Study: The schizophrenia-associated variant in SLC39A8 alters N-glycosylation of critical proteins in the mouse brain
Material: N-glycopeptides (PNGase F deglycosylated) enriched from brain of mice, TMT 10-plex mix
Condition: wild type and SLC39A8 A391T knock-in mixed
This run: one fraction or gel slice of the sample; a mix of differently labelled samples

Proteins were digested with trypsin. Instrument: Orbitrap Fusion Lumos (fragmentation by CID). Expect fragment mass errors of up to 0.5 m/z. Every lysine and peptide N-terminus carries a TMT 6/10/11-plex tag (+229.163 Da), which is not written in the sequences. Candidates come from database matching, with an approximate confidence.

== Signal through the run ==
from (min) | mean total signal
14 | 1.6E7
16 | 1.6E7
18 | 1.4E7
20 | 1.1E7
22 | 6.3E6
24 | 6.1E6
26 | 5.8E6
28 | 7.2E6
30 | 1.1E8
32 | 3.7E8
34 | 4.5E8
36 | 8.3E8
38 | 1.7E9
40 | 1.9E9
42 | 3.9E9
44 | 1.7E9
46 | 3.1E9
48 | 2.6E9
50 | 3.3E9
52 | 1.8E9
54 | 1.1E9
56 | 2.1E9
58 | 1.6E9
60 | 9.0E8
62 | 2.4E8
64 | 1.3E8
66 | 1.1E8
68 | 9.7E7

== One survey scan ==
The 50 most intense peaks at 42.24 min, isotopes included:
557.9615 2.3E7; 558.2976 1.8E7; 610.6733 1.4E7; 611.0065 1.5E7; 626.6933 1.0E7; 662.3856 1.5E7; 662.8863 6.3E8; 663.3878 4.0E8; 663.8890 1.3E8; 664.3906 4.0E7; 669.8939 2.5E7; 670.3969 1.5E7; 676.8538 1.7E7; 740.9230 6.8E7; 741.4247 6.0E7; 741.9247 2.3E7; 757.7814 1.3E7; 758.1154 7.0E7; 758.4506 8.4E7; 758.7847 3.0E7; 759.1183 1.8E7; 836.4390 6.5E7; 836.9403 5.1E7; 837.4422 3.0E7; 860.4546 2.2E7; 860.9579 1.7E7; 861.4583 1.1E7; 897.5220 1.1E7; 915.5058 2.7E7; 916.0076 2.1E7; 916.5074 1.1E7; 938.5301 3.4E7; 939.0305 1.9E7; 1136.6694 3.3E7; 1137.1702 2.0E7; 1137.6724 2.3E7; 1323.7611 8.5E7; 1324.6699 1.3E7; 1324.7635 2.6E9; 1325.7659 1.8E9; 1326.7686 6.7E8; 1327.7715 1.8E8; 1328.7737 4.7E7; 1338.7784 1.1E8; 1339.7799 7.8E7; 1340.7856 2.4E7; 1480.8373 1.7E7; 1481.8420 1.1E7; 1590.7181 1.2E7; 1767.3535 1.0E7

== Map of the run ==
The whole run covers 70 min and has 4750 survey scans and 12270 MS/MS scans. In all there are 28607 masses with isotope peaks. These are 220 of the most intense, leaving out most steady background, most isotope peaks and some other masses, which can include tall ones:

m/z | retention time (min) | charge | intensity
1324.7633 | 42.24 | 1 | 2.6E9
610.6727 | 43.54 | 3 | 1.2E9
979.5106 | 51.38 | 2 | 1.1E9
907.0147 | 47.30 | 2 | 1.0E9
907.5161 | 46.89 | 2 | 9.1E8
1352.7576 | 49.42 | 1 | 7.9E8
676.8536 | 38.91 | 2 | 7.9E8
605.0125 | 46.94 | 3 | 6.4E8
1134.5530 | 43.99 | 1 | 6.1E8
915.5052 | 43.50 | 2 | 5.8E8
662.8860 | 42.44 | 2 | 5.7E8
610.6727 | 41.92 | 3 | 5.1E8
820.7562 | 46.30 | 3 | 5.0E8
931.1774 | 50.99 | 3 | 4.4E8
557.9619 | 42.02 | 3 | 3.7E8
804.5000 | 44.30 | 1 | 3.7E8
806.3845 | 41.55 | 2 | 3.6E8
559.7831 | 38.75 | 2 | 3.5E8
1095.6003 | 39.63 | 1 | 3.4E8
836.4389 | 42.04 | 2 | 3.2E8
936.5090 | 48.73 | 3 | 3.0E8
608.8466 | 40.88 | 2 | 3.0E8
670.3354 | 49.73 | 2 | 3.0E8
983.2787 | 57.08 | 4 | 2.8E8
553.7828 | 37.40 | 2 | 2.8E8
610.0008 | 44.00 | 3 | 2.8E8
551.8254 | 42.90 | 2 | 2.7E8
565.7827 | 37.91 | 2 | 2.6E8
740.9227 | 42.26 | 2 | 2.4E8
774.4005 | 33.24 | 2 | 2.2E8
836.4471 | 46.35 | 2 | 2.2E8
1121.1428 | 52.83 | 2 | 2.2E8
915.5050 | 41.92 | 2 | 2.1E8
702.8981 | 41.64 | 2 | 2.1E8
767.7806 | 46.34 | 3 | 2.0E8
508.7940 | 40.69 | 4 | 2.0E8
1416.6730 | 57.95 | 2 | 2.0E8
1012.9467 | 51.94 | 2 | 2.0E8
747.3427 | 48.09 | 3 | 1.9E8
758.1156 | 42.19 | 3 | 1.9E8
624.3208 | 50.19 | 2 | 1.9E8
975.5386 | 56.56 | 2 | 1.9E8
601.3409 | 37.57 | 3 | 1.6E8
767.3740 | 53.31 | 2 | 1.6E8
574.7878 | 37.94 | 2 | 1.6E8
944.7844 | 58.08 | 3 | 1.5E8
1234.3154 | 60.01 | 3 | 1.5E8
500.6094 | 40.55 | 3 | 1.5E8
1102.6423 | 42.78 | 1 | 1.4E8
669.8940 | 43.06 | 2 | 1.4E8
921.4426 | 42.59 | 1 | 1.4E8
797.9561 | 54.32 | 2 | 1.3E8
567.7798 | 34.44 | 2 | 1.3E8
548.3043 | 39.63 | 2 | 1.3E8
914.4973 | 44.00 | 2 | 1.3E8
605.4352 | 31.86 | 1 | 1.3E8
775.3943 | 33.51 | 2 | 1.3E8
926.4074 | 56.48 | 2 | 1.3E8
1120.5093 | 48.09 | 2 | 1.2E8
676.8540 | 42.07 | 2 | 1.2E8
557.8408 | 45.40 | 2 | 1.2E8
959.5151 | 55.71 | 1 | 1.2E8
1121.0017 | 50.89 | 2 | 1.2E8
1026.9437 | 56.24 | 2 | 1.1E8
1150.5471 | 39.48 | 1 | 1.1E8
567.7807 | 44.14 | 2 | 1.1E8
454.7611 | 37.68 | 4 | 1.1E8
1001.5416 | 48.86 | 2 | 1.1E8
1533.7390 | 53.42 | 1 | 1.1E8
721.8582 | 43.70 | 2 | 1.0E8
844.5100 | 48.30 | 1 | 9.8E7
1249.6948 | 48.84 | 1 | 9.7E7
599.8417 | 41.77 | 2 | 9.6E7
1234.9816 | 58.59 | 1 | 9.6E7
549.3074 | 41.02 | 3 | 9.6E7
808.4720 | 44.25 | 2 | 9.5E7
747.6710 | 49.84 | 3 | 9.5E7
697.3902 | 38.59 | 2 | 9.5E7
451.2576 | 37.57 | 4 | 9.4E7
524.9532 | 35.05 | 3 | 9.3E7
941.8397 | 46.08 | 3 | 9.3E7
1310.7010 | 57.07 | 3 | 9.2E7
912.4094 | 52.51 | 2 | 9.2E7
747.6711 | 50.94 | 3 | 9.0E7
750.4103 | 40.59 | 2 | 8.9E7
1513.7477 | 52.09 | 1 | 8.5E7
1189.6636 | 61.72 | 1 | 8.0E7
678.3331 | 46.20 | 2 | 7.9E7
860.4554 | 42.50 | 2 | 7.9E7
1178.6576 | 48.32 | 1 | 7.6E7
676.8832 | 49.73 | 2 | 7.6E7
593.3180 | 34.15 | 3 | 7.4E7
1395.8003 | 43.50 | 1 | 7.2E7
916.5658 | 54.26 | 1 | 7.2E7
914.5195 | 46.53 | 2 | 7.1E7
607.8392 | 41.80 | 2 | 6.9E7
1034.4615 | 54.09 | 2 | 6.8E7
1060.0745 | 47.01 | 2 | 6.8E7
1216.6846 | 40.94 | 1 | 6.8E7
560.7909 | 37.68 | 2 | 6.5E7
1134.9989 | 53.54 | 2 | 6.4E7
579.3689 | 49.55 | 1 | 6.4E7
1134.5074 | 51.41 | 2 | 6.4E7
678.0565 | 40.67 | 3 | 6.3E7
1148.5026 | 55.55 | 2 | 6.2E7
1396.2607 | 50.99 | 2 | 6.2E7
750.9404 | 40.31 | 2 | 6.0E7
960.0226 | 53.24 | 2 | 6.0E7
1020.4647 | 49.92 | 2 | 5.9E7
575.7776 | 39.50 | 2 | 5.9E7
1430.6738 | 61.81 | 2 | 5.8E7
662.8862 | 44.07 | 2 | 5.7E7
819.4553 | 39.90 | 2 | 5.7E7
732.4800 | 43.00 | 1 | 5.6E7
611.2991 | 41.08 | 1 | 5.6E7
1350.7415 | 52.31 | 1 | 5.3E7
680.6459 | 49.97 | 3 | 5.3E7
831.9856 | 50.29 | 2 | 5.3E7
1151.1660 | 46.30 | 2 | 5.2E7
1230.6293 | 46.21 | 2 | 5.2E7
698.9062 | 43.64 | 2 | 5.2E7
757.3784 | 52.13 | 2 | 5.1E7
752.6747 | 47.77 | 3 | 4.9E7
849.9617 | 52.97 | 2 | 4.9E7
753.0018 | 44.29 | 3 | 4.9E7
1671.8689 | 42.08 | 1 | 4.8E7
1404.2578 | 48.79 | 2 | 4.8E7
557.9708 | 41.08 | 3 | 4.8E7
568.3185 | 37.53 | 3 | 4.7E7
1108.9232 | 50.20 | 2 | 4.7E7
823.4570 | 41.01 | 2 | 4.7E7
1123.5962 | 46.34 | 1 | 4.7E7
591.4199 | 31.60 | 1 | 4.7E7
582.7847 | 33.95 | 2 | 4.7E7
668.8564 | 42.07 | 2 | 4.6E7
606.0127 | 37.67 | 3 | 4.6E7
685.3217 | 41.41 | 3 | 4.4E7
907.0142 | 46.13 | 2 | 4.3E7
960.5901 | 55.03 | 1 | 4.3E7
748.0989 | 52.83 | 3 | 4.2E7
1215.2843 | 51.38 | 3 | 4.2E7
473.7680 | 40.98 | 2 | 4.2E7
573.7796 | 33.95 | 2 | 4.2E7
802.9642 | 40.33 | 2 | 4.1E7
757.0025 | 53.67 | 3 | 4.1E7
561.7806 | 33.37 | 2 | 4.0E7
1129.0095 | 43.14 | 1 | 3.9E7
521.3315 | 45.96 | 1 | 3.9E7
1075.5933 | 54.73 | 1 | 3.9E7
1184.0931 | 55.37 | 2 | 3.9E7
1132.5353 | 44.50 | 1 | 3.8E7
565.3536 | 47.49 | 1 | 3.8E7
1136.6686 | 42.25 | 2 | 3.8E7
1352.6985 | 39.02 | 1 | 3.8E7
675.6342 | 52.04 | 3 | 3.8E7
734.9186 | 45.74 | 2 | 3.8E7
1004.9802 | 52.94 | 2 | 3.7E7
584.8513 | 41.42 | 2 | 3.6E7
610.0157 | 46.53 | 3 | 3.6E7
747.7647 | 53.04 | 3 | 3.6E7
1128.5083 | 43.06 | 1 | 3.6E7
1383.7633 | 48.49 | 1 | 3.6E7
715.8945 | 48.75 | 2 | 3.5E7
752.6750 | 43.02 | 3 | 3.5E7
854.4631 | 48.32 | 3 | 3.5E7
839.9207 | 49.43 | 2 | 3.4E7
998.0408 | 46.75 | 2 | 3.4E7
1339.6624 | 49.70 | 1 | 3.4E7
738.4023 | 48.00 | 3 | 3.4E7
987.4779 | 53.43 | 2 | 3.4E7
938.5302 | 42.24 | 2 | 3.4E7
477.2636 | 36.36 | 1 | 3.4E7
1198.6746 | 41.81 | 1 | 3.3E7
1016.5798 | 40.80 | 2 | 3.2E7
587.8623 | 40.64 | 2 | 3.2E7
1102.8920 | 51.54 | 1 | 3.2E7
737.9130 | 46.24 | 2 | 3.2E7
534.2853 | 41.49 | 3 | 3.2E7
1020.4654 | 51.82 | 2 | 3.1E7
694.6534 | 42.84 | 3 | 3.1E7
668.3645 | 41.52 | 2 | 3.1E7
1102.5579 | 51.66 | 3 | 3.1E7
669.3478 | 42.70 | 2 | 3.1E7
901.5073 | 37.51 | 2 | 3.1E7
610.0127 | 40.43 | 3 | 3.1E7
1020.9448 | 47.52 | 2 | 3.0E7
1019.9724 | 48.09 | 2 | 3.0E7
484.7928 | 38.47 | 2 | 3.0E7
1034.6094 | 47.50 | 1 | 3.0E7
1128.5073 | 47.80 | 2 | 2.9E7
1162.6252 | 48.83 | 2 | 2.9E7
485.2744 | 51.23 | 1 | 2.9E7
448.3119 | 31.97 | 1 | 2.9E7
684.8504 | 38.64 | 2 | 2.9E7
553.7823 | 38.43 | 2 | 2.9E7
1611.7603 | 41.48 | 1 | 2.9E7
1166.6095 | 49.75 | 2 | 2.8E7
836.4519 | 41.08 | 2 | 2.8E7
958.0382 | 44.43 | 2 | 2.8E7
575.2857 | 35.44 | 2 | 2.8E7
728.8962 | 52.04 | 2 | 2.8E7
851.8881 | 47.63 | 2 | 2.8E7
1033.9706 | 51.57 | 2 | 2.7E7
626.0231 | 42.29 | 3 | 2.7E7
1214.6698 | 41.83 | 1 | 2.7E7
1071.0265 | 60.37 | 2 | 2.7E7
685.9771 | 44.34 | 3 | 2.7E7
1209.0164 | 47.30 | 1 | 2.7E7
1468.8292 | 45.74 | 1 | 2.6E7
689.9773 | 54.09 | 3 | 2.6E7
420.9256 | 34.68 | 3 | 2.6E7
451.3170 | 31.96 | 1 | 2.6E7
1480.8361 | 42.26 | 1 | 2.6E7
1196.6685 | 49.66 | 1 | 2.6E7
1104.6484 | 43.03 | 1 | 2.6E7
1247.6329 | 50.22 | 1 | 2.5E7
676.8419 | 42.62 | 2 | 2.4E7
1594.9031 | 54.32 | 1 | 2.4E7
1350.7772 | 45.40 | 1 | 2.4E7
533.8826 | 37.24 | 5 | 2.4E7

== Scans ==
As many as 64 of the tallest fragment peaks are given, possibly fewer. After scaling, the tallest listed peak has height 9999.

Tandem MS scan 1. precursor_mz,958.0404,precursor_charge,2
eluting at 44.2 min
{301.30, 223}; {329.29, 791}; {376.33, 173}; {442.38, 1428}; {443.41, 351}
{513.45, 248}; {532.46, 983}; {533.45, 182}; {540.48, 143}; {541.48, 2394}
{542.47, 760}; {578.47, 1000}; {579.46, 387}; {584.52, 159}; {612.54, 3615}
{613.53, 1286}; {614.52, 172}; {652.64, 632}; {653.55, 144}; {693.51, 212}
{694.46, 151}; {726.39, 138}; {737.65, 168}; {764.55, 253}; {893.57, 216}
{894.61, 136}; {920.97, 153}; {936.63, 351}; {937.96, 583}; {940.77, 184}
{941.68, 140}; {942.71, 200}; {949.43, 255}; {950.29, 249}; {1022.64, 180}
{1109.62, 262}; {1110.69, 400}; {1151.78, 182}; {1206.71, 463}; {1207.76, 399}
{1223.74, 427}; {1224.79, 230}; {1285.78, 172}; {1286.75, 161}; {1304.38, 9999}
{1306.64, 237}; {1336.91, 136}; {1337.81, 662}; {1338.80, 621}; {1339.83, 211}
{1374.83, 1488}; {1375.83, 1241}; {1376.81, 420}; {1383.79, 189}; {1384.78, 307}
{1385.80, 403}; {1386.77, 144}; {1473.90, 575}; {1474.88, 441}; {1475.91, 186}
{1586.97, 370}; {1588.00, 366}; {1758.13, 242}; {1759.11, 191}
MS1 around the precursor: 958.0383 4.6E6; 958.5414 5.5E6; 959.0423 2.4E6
Putative peptide: VLVAPPSEEAN[Deamidated]TTK 95%
From: Excitatory amino acid transporter 2 (Slc1a2, P43006)
Ions assigned:
- 301.30: a1
- 329.29: b1
- 376.33: y1
- 442.38: b2
- 443.41: b2 M+1
- 513.45: a3
- 541.48: b3
- 542.47: b3 M+1
- 578.47: y3
- 579.46: y3 M+1
- 612.54: b4
- 613.53: b4 M+1
- 652.64: y10²⁺
- 693.51: y4
- 764.55: y5
- 1109.62: y8
- 1151.78: b9
- 1206.71: y9
- 1207.76: y9 M+1
- 1285.78: y10-H2O
- 1337.81: b11
- 1338.80: b11 M+1
- 1374.83: y11
- 1375.83: y11 M+1
- 1473.90: y12
- 1474.88: y12 M+1
- 1586.97: y13
- 1588.00: y13 M+1

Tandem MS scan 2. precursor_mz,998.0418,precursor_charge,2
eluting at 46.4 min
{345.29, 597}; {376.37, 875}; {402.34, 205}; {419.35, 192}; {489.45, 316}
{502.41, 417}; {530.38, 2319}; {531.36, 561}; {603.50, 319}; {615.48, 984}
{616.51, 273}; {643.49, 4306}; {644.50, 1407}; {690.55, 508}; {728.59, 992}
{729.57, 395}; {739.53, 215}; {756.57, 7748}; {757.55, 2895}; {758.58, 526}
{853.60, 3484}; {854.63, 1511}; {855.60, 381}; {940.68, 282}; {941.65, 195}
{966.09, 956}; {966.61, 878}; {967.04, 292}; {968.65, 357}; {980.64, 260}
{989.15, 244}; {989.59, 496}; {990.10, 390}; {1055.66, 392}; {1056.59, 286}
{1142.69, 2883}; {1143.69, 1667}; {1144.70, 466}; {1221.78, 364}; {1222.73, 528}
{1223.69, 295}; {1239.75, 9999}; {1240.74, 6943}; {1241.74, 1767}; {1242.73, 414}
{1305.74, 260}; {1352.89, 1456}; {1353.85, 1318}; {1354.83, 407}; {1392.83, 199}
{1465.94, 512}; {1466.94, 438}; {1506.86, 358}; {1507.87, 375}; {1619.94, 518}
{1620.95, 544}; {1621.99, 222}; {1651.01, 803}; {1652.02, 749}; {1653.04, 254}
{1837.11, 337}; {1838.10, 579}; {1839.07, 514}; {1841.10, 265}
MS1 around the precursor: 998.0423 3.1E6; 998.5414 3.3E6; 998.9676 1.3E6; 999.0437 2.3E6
Putative peptide: DGQLLPSSN[Deamidated]YSNIK 95%
From: Neural cell adhesion molecule 1 (Ncam1, P13595)
Ions assigned:
- 345.29: b1
- 376.37: y1
- 402.34: b2
- 489.45: y2
- 502.41: a3
- 530.38: b3
- 531.36: b3 M+1
- 603.50: y3
- 615.48: a4
- 643.49: b4
- 644.50: b4 M+1
- 690.55: y4
- 728.59: a5
- 739.53: b5-NH3
- 756.57: b5
- 757.55: b5 M+1
- 853.60: y5 or b6
- 940.68: b7
- 941.65: b7 M+1
- 968.65: y6
- 989.15: p-H2O²⁺
- 1055.66: y7
- 1056.59: y7 M+1
- 1142.69: y8 or b9
- 1221.78: y9-H2O
- 1222.73: y9-NH3
- 1223.69: y9-NH3 M+1
- 1239.75: y9
- 1240.74: y9 M+1
- 1305.74: b10
- 1352.89: y10
- 1353.85: y10 M+1
- 1392.83: b11
- 1465.94: y11
- 1466.94: y11 M+1
- 1506.86: b12
- 1507.87: b12 M+1
- 1619.94: b13
- 1620.95: b13 M+1
- 1651.01: y13
- 1652.02: y13 M+1

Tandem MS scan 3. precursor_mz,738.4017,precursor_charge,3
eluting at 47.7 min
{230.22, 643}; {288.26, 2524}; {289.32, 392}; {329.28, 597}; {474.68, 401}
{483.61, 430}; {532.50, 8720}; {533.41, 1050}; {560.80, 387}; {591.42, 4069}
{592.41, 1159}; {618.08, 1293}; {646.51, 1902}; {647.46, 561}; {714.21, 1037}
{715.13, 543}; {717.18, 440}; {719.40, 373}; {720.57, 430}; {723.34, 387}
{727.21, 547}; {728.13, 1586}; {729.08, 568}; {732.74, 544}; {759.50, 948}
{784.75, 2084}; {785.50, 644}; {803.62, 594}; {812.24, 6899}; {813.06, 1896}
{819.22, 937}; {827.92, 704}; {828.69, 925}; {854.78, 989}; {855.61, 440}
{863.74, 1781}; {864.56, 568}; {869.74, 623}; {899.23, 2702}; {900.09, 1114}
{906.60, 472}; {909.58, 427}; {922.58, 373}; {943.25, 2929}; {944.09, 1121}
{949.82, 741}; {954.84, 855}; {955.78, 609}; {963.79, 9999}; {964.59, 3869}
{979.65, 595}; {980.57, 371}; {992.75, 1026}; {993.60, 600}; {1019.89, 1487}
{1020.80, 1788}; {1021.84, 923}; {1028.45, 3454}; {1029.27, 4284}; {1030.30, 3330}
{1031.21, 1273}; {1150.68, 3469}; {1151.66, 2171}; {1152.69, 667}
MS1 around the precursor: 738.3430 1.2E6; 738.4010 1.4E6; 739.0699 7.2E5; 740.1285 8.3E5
Putative peptide: VFDKDGNGYISAAELR 99%
From: Calmodulin-1 (Calm1, P0DP26)
Ions assigned:
- 288.26: y2
- 329.28: b1
- 532.50: b5²⁺
- 591.42: b3
- 592.41: b3 M+1
- 618.08: b7²⁺
- 646.51: y6 or b8²⁺
- 728.13: b9²⁺
- 732.74: p-H2O³⁺
- 759.50: y7
- 784.75: b10²⁺
- 812.24: y13²⁺
- 819.22: b11-H2O²⁺
- 854.78: b12-H2O²⁺
- 863.74: b12²⁺
- 869.74: y14²⁺
- 899.23: b13²⁺
- 922.58: y8
- 943.25: y15²⁺
- 954.84: b14-H2O²⁺
- 963.79: b14²⁺
- 979.65: y9
- 980.57: y9 M+1
- 1150.68: y11
- 1151.66: y11 M+1

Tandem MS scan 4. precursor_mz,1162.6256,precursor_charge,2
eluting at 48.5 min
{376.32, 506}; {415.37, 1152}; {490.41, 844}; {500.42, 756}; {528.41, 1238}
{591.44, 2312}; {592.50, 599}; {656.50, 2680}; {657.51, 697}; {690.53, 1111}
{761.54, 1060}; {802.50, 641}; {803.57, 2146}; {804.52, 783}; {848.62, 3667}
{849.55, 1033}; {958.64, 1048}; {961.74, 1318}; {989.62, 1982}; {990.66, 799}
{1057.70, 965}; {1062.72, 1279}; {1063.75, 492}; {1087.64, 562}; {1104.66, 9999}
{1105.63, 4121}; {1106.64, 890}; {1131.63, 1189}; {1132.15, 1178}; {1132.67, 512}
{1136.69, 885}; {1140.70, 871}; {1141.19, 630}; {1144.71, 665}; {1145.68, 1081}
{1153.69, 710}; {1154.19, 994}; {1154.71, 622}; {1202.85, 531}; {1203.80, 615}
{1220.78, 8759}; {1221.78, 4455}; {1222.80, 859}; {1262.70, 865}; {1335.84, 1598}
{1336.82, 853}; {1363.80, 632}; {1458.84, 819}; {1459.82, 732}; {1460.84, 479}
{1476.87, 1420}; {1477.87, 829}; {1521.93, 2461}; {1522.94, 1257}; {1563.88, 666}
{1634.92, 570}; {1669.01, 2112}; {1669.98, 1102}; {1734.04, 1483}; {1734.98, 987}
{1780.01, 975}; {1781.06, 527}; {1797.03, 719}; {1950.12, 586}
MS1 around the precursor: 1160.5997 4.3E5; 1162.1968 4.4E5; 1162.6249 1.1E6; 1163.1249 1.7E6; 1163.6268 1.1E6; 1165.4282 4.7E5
Putative peptide: ANIQFGEN[Deamidated]GTTISAVTNK 99%
From: Lysosome membrane protein 2 (Scarb2, O35114)
Ions assigned:
- 376.32: y1
- 415.37: b2
- 490.41: y2
- 500.42: a3
- 528.41: b3
- 591.44: y3
- 592.50: y3 M+1
- 656.50: b4
- 657.51: b4 M+1
- 690.53: y4
- 761.54: y5
- 803.57: b5
- 804.52: b5 M+1
- 848.62: y6
- 849.55: y6 M+1
- 961.74: y7
- 989.62: b7
- 990.66: b7 M+1
- 1062.72: y8
- 1063.75: y8 M+1
- 1087.64: b8-NH3
- 1104.66: b8
- 1105.63: b8 M+1
- 1144.71: b9-NH3
- 1145.68: y9-H2O
- 1153.69: p-H2O²⁺
- 1202.85: y10-H2O
- 1203.80: y10-NH3
- 1220.78: y10
- 1221.78: y10 M+1
- 1262.70: b10
- 1335.84: y11
- 1336.82: y11 M+1
- 1363.80: b11
- 1458.84: b12-H2O
- 1476.87: b12
- 1477.87: b12 M+1
- 1521.93: y13
- 1522.94: y13 M+1
- 1563.88: b13
- 1634.92: b14
- 1669.01: y14
- 1669.98: y14 M+1
- 1734.04: b15
- 1734.98: b15 M+1
- 1780.01: y15-NH3
- 1781.06: y15-NH3 M+1
- 1797.03: y15

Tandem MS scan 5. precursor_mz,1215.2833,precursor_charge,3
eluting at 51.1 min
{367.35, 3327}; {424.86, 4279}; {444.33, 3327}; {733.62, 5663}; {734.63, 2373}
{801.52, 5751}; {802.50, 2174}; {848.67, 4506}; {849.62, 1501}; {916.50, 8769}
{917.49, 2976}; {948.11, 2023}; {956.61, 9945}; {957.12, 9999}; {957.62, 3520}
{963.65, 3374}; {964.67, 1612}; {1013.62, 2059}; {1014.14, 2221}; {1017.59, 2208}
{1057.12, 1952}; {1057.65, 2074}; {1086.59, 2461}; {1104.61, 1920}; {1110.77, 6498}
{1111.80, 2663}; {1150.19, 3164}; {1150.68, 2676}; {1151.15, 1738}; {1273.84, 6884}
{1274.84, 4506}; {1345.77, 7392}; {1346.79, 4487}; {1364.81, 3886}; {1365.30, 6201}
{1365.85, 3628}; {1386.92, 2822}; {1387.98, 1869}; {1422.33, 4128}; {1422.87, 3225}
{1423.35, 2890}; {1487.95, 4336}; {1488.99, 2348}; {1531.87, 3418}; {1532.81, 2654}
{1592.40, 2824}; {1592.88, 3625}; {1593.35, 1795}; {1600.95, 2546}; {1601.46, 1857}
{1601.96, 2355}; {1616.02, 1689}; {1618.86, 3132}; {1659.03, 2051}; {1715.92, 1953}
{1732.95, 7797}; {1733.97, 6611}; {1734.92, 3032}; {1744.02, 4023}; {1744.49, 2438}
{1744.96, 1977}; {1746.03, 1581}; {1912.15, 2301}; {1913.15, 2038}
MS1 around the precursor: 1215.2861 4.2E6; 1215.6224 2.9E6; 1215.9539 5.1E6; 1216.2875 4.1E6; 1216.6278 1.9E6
Putative peptide: VDQNDN[Deamidated]TSLQWSNPAQQTLYFDDKK 90% / VDQN[Deamidated]DNTSLQWSNPAQQTLYFDDKK 5%
Too few site-determining ions to place the modification firmly.
From: Cell adhesion molecule 2 (Cadm2, Q8BLQ9)
Ions assigned under the best match:
- 367.35: y2²⁺
- 424.86: y3²⁺
- 444.33: b2
- 733.62: y2
- 734.63: y2 M+1
- 801.52: b5
- 802.50: b5 M+1
- 848.67: y3
- 849.62: y3 M+1
- 916.50: b6
- 917.49: b6 M+1
- 956.61: y12²⁺
- 963.65: y4
- 964.67: y4 M+1
- 1013.62: y13²⁺
- 1017.59: b7
- 1057.12: y14²⁺
- 1086.59: b8-H2O
- 1104.61: b8
- 1110.77: y5
- 1111.80: y5 M+1
- 1150.19: y15²⁺
- 1273.84: y6
- 1274.84: y6 M+1
- 1345.77: b10
- 1346.79: b10 M+1
- 1364.81: y19²⁺
- 1386.92: y7
- 1387.98: y7 M+1
- 1422.33: y20²⁺
- 1487.95: y8
- 1488.99: y8 M+1
- 1531.87: b11
- 1532.81: b11 M+1
- 1600.95: y23²⁺
- 1616.02: y9
- 1618.86: b12
- 1715.92: b13-NH3
- 1732.95: b13
- 1733.97: b13 M+1
- 1744.02: y10
- 1912.15: y12
- 1913.15: y12 M+1

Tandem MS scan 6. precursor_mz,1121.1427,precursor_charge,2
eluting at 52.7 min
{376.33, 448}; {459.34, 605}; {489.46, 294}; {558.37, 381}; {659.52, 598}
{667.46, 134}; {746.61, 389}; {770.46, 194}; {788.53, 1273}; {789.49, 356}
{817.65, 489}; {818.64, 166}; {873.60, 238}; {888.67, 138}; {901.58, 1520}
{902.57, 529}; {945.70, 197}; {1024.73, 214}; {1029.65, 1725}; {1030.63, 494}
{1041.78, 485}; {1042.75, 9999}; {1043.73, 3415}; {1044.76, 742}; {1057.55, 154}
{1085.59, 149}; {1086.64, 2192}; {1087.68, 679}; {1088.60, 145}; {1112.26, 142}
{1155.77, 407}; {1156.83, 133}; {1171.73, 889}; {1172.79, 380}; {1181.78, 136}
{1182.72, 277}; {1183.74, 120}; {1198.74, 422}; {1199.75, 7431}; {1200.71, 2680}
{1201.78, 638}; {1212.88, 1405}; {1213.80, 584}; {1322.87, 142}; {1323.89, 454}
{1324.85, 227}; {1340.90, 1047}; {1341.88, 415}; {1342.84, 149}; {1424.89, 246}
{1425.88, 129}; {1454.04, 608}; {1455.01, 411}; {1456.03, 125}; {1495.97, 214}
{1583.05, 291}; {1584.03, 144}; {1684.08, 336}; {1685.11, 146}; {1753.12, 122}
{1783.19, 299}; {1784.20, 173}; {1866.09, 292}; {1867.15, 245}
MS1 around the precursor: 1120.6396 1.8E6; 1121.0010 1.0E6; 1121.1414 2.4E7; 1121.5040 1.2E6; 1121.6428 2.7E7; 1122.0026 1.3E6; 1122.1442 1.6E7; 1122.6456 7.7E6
Putative peptide: NN[Deamidated]VTEIQGIPGAASGLIK 55% / N[Deamidated]NVTEIQGIPGAASGLIK 45%
Too few site-determining ions to place the modification firmly.
From: Solute carrier family 12 member 5 (Slc12a5, Q91V14)
Ions assigned under the best match:
- 376.33: y1
- 459.34: b2
- 489.46: y2
- 558.37: b3
- 746.61: y5
- 770.46: b5-H2O
- 788.53: b5
- 789.49: b5 M+1
- 817.65: y6
- 818.64: y6 M+1
- 873.60: a6
- 888.67: y7
- 901.58: b6
- 902.57: b6 M+1
- 945.70: y8
- 1024.73: y9-H2O
- 1029.65: b7
- 1030.63: b7 M+1
- 1042.75: y9
- 1043.73: y9 M+1
- 1086.64: b8
- 1087.68: b8 M+1
- 1155.77: y10
- 1156.83: y10 M+1
- 1171.73: a9
- 1181.78: b9-H2O
- 1182.72: b9-NH3
- 1183.74: b9-NH3 M+1
- 1199.75: b9
- 1200.71: b9 M+1
- 1212.88: y11
- 1213.80: y11 M+1
- 1322.87: y12-H2O
- 1323.89: y12-NH3
- 1324.85: y12-NH3 M+1
- 1340.90: y12
- 1341.88: y12 M+1
- 1424.89: b12
- 1425.88: b12 M+1
- 1454.04: y13
- 1455.01: y13 M+1
- 1495.97: b13
- 1684.08: y15
- 1685.11: y15 M+1
- 1753.12: b16
- 1783.19: y16
- 1784.20: y16 M+1
- 1866.09: b17
- 1867.15: b17 M+1

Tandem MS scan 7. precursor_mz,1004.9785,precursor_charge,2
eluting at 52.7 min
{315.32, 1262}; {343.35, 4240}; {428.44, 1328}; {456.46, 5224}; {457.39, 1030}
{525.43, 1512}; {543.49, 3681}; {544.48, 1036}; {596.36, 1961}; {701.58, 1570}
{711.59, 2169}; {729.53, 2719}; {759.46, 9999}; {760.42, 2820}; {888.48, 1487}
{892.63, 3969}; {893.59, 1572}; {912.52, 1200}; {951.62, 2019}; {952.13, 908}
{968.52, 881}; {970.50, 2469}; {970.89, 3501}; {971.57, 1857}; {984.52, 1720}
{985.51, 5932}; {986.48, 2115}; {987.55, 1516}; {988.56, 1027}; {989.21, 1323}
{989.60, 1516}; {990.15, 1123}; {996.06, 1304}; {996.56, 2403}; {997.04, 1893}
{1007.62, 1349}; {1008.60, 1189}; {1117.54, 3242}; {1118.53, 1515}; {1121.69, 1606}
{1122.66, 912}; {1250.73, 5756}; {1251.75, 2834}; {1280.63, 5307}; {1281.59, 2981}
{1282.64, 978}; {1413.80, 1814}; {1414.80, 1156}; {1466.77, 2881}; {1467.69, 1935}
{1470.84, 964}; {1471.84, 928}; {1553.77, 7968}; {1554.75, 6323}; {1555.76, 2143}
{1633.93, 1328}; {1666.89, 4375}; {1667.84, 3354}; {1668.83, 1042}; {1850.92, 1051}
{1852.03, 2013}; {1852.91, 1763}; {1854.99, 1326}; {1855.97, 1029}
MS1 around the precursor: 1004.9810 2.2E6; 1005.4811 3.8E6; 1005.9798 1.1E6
Putative peptide: LISWYDNEYGYSNR 99%
From: Glyceraldehyde-3-phosphate dehydrogenase (Gapdh, P16858)
Ions assigned:
- 315.32: a1
- 343.35: b1
- 428.44: a2
- 456.46: b2
- 457.39: b2 M+1
- 525.43: b3-H2O
- 543.49: b3
- 544.48: b3 M+1
- 596.36: y5
- 701.58: a4
- 711.59: b4-H2O
- 729.53: b4
- 759.46: y6
- 760.42: y6 M+1
- 888.48: y7
- 892.63: b5
- 893.59: b5 M+1
- 984.52: y8-H2O
- 985.51: y8-NH3
- 986.48: y8-NH3 M+1
- 989.60: b6-H2O
- 996.06: p-H2O²⁺
- 1007.62: b6
- 1117.54: y9
- 1118.53: y9 M+1
- 1121.69: b7
- 1122.66: b7 M+1
- 1250.73: b8
- 1251.75: b8 M+1
- 1280.63: y10
- 1281.59: y10 M+1
- 1413.80: b9
- 1414.80: b9 M+1
- 1466.77: y11
- 1467.69: y11 M+1
- 1470.84: b10
- 1471.84: b10 M+1
- 1553.77: y12
- 1554.75: y12 M+1
- 1633.93: b11
- 1666.89: y13
- 1667.84: y13 M+1

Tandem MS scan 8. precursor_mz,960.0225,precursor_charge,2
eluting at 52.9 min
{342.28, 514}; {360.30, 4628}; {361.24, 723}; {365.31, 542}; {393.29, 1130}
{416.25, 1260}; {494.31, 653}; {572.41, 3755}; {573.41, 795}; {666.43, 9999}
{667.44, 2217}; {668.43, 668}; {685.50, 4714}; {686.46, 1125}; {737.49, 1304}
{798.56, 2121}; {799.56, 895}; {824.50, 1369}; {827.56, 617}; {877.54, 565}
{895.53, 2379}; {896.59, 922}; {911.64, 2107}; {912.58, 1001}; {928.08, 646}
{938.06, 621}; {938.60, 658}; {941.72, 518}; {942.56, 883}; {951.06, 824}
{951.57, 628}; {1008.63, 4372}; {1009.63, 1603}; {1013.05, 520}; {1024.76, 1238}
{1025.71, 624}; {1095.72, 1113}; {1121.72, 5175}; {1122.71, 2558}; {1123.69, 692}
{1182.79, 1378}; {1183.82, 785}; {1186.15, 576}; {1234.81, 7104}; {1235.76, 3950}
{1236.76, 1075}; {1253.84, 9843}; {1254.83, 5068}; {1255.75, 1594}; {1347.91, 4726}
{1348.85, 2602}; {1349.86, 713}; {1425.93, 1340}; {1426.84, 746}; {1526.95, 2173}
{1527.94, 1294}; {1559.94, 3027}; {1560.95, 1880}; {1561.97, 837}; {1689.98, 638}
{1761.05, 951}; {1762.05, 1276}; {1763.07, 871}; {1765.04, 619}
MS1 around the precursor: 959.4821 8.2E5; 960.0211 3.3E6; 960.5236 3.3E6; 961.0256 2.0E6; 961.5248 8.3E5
Putative peptide: YTGN[Deamidated]ASALLILPDQGR 99%
From: Serine protease inhibitor A3K (Serpina3k, P07759)
Ions assigned:
- 342.28: y3-H2O
- 360.30: y3
- 361.24: y3 M+1
- 365.31: a1
- 393.29: b1
- 494.31: b2
- 572.41: y5
- 573.41: y5 M+1
- 666.43: b4
- 685.50: y6
- 686.46: y6 M+1
- 737.49: b5
- 798.56: y7
- 799.56: y7 M+1
- 824.50: b6
- 877.54: b7-H2O
- 895.53: b7
- 896.59: b7 M+1
- 911.64: y8
- 912.58: y8 M+1
- 951.06: p-H2O²⁺
- 1008.63: b8
- 1009.63: b8 M+1
- 1024.76: y9
- 1025.71: y9 M+1
- 1095.72: y10
- 1121.72: b9
- 1122.71: b9 M+1
- 1182.79: y11
- 1183.82: y11 M+1
- 1234.81: b10
- 1235.76: b10 M+1
- 1253.84: y12
- 1254.83: y12 M+1
- 1347.91: b11
- 1348.85: b11 M+1
- 1425.93: y14
- 1526.95: y15
- 1527.94: y15 M+1
- 1559.94: b13
- 1560.95: b13 M+1

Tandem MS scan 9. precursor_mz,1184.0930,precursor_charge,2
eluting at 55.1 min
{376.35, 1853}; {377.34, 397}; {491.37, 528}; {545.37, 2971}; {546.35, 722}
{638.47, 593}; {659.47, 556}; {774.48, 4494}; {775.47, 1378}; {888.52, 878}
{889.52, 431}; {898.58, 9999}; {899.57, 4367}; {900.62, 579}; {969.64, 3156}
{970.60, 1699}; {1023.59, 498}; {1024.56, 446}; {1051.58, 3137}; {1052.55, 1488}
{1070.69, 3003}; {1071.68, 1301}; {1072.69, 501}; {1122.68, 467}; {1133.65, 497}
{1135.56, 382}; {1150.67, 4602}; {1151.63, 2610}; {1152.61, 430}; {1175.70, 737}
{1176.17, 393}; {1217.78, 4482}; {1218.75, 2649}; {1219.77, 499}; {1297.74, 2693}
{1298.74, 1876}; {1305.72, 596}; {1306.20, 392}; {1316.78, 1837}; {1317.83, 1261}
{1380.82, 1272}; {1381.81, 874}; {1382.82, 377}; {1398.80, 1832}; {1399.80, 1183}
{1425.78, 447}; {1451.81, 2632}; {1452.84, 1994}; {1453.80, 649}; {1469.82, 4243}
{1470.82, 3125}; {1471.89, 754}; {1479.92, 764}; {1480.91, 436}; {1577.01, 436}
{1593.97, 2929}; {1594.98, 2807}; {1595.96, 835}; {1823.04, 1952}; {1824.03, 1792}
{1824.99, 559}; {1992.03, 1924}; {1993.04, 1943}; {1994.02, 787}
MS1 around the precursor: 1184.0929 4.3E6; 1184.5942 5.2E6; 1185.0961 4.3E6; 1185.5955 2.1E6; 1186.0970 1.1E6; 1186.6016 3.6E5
Putative peptide: SLDNDNYVFTAPYFN[Deamidated]K 99%
From: Voltage-dependent calcium channel subunit alpha-2/delta-1 (Cacna2d1, O08532)
Ions assigned:
- 376.35: y1
- 377.34: y1 M+1
- 491.37: y2
- 545.37: b3
- 546.35: b3 M+1
- 638.47: y3
- 659.47: b4
- 774.48: b5
- 775.47: b5 M+1
- 888.52: b6
- 889.52: b6 M+1
- 898.58: y5
- 899.57: y5 M+1
- 969.64: y6
- 970.60: y6 M+1
- 1023.59: a7
- 1051.58: b7
- 1052.55: b7 M+1
- 1070.69: y7
- 1071.68: y7 M+1
- 1122.68: a8
- 1133.65: b8-NH3
- 1150.67: b8
- 1151.63: b8 M+1
- 1217.78: y8
- 1218.75: y8 M+1
- 1297.74: b9
- 1298.74: b9 M+1
- 1316.78: y9
- 1317.83: y9 M+1
- 1380.82: b10-H2O
- 1381.81: b10-H2O M+1
- 1398.80: b10
- 1399.80: b10 M+1
- 1451.81: b11-H2O
- 1452.84: b11-H2O M+1
- 1469.82: b11
- 1470.82: b11 M+1
- 1479.92: y10
- 1480.91: y10 M+1
- 1577.01: y11-NH3
- 1593.97: y11
- 1594.98: y11 M+1
- 1823.04: y13
- 1824.03: y13 M+1
- 1992.03: b15
- 1993.04: b15 M+1

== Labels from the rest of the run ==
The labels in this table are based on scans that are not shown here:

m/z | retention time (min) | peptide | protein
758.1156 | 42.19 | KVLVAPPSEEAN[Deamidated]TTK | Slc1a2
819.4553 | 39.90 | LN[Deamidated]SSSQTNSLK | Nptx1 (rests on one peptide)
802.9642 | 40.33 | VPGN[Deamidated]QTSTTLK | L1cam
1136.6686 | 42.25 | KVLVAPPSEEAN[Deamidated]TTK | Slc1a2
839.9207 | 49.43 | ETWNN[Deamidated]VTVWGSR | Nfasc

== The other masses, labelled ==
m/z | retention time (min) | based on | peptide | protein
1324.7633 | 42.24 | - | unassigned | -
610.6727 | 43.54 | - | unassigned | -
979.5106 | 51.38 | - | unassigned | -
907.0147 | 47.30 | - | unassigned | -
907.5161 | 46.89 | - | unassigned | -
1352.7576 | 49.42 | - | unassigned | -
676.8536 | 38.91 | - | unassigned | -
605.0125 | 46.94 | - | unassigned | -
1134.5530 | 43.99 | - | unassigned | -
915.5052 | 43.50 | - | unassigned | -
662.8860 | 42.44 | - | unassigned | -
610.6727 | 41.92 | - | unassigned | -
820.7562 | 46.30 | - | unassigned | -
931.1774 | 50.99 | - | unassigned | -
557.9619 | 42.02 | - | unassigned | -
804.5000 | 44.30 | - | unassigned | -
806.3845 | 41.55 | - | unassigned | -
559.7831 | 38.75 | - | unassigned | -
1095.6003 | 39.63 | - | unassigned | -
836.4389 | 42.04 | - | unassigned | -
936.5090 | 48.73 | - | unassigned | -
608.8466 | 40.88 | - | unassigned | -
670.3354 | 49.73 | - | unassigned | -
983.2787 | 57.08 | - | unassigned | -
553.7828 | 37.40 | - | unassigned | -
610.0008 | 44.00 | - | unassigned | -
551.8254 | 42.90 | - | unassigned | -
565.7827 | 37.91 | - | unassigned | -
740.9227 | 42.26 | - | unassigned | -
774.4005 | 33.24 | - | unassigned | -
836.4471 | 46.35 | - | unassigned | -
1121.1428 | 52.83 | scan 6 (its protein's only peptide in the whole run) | NN[Deamidated]VTEIQGIPGAASGLIK (site uncertain) | Slc12a5 (rests on one peptide)
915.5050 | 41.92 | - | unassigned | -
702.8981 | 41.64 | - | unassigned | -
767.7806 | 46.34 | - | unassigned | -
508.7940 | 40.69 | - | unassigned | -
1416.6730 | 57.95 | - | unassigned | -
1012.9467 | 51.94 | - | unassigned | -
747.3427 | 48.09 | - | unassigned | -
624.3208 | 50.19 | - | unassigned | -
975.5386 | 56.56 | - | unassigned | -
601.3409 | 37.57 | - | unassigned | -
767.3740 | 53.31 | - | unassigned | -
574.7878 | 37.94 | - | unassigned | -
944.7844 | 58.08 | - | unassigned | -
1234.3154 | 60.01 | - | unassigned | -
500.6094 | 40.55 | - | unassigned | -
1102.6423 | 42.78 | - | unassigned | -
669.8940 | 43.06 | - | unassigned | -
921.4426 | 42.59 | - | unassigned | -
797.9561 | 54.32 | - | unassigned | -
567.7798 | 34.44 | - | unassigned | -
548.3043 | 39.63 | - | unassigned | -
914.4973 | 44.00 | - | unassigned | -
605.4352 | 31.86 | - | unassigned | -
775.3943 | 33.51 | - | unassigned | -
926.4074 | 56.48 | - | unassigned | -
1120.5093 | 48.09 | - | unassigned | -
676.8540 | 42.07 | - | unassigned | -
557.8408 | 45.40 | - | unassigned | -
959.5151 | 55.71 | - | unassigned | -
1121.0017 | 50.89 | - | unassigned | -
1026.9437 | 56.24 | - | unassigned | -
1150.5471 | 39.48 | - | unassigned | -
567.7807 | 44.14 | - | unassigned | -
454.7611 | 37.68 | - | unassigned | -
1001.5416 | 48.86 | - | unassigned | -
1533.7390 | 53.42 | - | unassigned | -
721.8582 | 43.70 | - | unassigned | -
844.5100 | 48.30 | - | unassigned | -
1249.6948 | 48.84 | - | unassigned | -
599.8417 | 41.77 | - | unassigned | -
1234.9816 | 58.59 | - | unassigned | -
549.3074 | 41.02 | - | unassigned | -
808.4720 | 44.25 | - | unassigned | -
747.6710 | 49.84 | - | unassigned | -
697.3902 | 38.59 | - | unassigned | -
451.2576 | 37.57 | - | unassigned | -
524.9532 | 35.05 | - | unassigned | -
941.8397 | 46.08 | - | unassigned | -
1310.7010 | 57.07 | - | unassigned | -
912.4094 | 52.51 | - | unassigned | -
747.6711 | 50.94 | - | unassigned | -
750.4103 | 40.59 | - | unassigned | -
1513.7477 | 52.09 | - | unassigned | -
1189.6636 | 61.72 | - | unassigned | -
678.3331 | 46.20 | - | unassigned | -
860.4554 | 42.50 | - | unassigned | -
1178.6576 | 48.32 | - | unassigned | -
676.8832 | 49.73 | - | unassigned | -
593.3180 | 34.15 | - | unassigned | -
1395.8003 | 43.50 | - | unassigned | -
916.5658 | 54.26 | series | probably an ethoxylated polymer, one of a series with steps of C2H4O | -
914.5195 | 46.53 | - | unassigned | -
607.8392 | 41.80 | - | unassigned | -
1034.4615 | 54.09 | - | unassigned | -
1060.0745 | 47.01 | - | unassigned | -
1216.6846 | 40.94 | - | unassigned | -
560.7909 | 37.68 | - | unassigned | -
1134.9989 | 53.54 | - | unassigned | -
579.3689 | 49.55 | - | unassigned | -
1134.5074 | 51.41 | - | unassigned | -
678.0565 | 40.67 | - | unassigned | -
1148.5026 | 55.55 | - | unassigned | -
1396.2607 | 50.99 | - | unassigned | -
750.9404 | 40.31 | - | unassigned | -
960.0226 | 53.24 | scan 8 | YTGN[Deamidated]ASALLILPDQGR | Serpina3k
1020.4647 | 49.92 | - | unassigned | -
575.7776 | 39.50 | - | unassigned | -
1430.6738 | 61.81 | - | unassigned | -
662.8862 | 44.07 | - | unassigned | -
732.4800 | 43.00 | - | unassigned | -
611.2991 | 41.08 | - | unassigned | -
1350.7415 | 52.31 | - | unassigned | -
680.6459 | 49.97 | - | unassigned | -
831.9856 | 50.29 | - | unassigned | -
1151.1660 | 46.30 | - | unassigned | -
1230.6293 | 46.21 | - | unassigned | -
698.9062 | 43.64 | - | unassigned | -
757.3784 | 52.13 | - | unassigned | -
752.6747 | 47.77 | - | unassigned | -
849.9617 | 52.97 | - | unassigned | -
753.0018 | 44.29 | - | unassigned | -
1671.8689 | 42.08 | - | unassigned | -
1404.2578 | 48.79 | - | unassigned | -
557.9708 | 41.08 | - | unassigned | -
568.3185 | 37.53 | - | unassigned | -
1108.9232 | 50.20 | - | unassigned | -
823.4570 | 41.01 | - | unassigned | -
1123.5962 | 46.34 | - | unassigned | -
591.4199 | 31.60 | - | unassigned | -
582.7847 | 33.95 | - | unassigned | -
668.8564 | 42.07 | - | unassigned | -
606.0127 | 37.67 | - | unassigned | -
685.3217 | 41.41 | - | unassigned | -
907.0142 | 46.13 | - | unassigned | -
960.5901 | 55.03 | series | probably an ethoxylated polymer, one of a series with steps of C2H4O | -
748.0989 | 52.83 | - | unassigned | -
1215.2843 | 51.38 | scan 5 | VDQNDN[Deamidated]TSLQWSNPAQQTLYFDDKK (site uncertain) | Cadm2
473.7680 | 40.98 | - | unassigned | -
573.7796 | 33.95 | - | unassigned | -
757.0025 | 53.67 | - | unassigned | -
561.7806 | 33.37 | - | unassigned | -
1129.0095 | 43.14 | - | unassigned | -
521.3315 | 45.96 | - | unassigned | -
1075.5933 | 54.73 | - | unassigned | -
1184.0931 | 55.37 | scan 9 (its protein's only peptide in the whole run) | SLDNDNYVFTAPYFN[Deamidated]K | Cacna2d1 (rests on one peptide)
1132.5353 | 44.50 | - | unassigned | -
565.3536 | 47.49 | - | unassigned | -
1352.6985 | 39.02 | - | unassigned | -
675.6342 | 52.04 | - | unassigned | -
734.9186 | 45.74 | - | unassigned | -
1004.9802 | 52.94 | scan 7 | LISWYDNEYGYSNR | Gapdh
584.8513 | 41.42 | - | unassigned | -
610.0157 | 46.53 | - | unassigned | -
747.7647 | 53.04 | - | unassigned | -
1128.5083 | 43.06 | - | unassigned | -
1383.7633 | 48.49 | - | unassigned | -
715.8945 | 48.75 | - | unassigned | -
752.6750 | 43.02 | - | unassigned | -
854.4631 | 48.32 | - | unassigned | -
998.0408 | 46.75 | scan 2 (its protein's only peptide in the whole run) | DGQLLPSSN[Deamidated]YSNIK | Ncam1 (rests on one peptide)
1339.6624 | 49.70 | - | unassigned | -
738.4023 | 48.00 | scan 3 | VFDKDGNGYISAAELR | Calm1
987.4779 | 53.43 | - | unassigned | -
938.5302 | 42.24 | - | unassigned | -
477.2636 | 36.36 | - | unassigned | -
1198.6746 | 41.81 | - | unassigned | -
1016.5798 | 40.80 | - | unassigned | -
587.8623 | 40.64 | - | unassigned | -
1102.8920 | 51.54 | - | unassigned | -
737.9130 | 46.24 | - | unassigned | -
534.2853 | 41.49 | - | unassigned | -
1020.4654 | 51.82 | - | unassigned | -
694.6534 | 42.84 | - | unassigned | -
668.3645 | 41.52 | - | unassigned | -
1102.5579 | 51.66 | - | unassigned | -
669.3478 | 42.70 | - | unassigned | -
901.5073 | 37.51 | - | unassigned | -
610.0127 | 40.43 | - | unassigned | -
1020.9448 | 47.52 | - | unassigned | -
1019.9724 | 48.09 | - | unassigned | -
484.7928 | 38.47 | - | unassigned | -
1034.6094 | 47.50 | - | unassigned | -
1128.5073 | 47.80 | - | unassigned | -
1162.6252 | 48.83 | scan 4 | ANIQFGEN[Deamidated]GTTISAVTNK | Scarb2
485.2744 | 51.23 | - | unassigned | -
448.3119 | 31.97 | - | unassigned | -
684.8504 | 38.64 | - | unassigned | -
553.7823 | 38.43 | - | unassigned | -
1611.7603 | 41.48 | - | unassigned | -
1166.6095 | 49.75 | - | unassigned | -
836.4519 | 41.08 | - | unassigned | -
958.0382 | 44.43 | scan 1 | VLVAPPSEEAN[Deamidated]TTK | Slc1a2
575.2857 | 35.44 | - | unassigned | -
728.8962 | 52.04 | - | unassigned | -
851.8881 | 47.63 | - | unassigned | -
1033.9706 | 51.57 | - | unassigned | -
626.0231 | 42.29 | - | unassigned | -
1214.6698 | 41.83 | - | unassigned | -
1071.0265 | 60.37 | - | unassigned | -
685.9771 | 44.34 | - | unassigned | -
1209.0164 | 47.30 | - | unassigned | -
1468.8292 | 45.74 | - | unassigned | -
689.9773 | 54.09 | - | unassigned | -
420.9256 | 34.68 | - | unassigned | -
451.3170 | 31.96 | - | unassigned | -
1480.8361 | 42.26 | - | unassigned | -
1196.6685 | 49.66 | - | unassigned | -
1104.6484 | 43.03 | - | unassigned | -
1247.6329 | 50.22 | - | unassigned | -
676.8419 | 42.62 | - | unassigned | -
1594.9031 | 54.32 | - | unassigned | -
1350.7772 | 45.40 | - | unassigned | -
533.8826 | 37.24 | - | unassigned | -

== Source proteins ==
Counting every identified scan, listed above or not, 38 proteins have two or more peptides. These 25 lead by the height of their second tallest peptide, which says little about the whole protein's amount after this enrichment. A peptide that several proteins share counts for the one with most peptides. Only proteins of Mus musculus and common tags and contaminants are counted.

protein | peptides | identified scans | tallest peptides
Excitatory amino acid transporter 2 (Slc1a2, P43006) | 5 | 13 | 1.9E8 2.8E7 5.7E6
Lysosome membrane protein 2 (Scarb2, O35114) | 2 | 2 | 2.9E7 2.4E7
Serine protease inhibitor A3K (Serpina3k, P07759) | 2 | 12 | 6.0E7 2.2E7
Cell adhesion molecule 2 (Cadm2, Q8BLQ9) | 3 | 6 | 4.2E7 1.8E7 0
Cell adhesion molecule 1 (Cadm1, Q8R5M8) | 3 | 8 | 2.2E7 1.7E7 2.3E6
Protein phosphatase 1 regulatory subunit 29 (Elfn2, Q68FM6) | 2 | 5 | 1.4E7 7.8E6
Tyrosine-protein phosphatase non-receptor type substrate 1 (Sirpa, P97797) | 4 | 7 | 6.6E6 6.4E6 2.6E6
Glutamate receptor ionotropic, NMDA 1 (Grin1, P35438) | 3 | 8 | 7.1E6 5.0E6 3.9E5
Glyceraldehyde-3-phosphate dehydrogenase (Gapdh, P16858) | 3 | 12 | 3.7E7 4.4E6 1.1E5
Tubulin alpha-1A chain (Tuba1a, P68369) (or a close relative) | 2 | 8 | 3.7E6 2.6E6
Actin, cytoplasmic 2 (Actg1, P63260) (or a close relative) | 3 | 6 | 4.2E6 2.6E6 2.2E6
Neural cell adhesion molecule L1 (L1cam, P11627) | 4 | 5 | 4.1E7 2.6E6 2.2E6
Keratin, type I cytoskeletal 10 (KRT10, P13645, Homo sapiens), a common contaminant | 5 | 9 | 3.0E6 2.4E6 1.0E6
Glutamate receptor ionotropic, kainate 2 (Grik2, P39087) | 3 | 4 | 3.4E6 2.4E6 1.5E6
Neuronal cell adhesion molecule (Nrcam, Q810U4) | 2 | 5 | 5.0E6 2.3E6
Sodium/potassium-transporting ATPase subunit alpha-3 (Atp1a3, Q6PIC6) | 5 | 8 | 3.5E6 2.0E6 1.4E6
Sodium/potassium-transporting ATPase subunit beta-2 (Atp1b2, P14231) | 3 | 5 | 6.3E6 1.8E6 4.6E5
Keratin, type I cytoskeletal 9 (KRT9, P35527, Homo sapiens), a common contaminant | 4 | 5 | 2.5E6 1.3E6 5.3E5
14-3-3 protein zeta/delta (Ywhaz, P63101) | 3 | 4 | 1.2E6 1.2E6 9.0E5
Keratin, type II cytoskeletal 1 (KRT1, P04264, Homo sapiens), a common contaminant | 5 | 7 | 2.8E6 8.4E5 7.7E5
Neurofascin (Nfasc, A0A087WPX3) | 2 | 2 | 3.4E7 8.0E5
Keratin, type II cytoskeletal 2 epidermal (KRT2, P35908, Homo sapiens), a common contaminant | 3 | 3 | 1.7E6 7.2E5 3.4E5
Prosaposin (Psap, Q61207) | 2 | 3 | 1.2E6 6.6E5
Inactive dipeptidyl peptidase 10 (Dpp10, Q6NXK7) | 2 | 3 | 2.7E6 6.0E5
Ras-related protein Rab-1A (Rab1a, P62821) | 2 | 3 | 3.1E6 5.8E5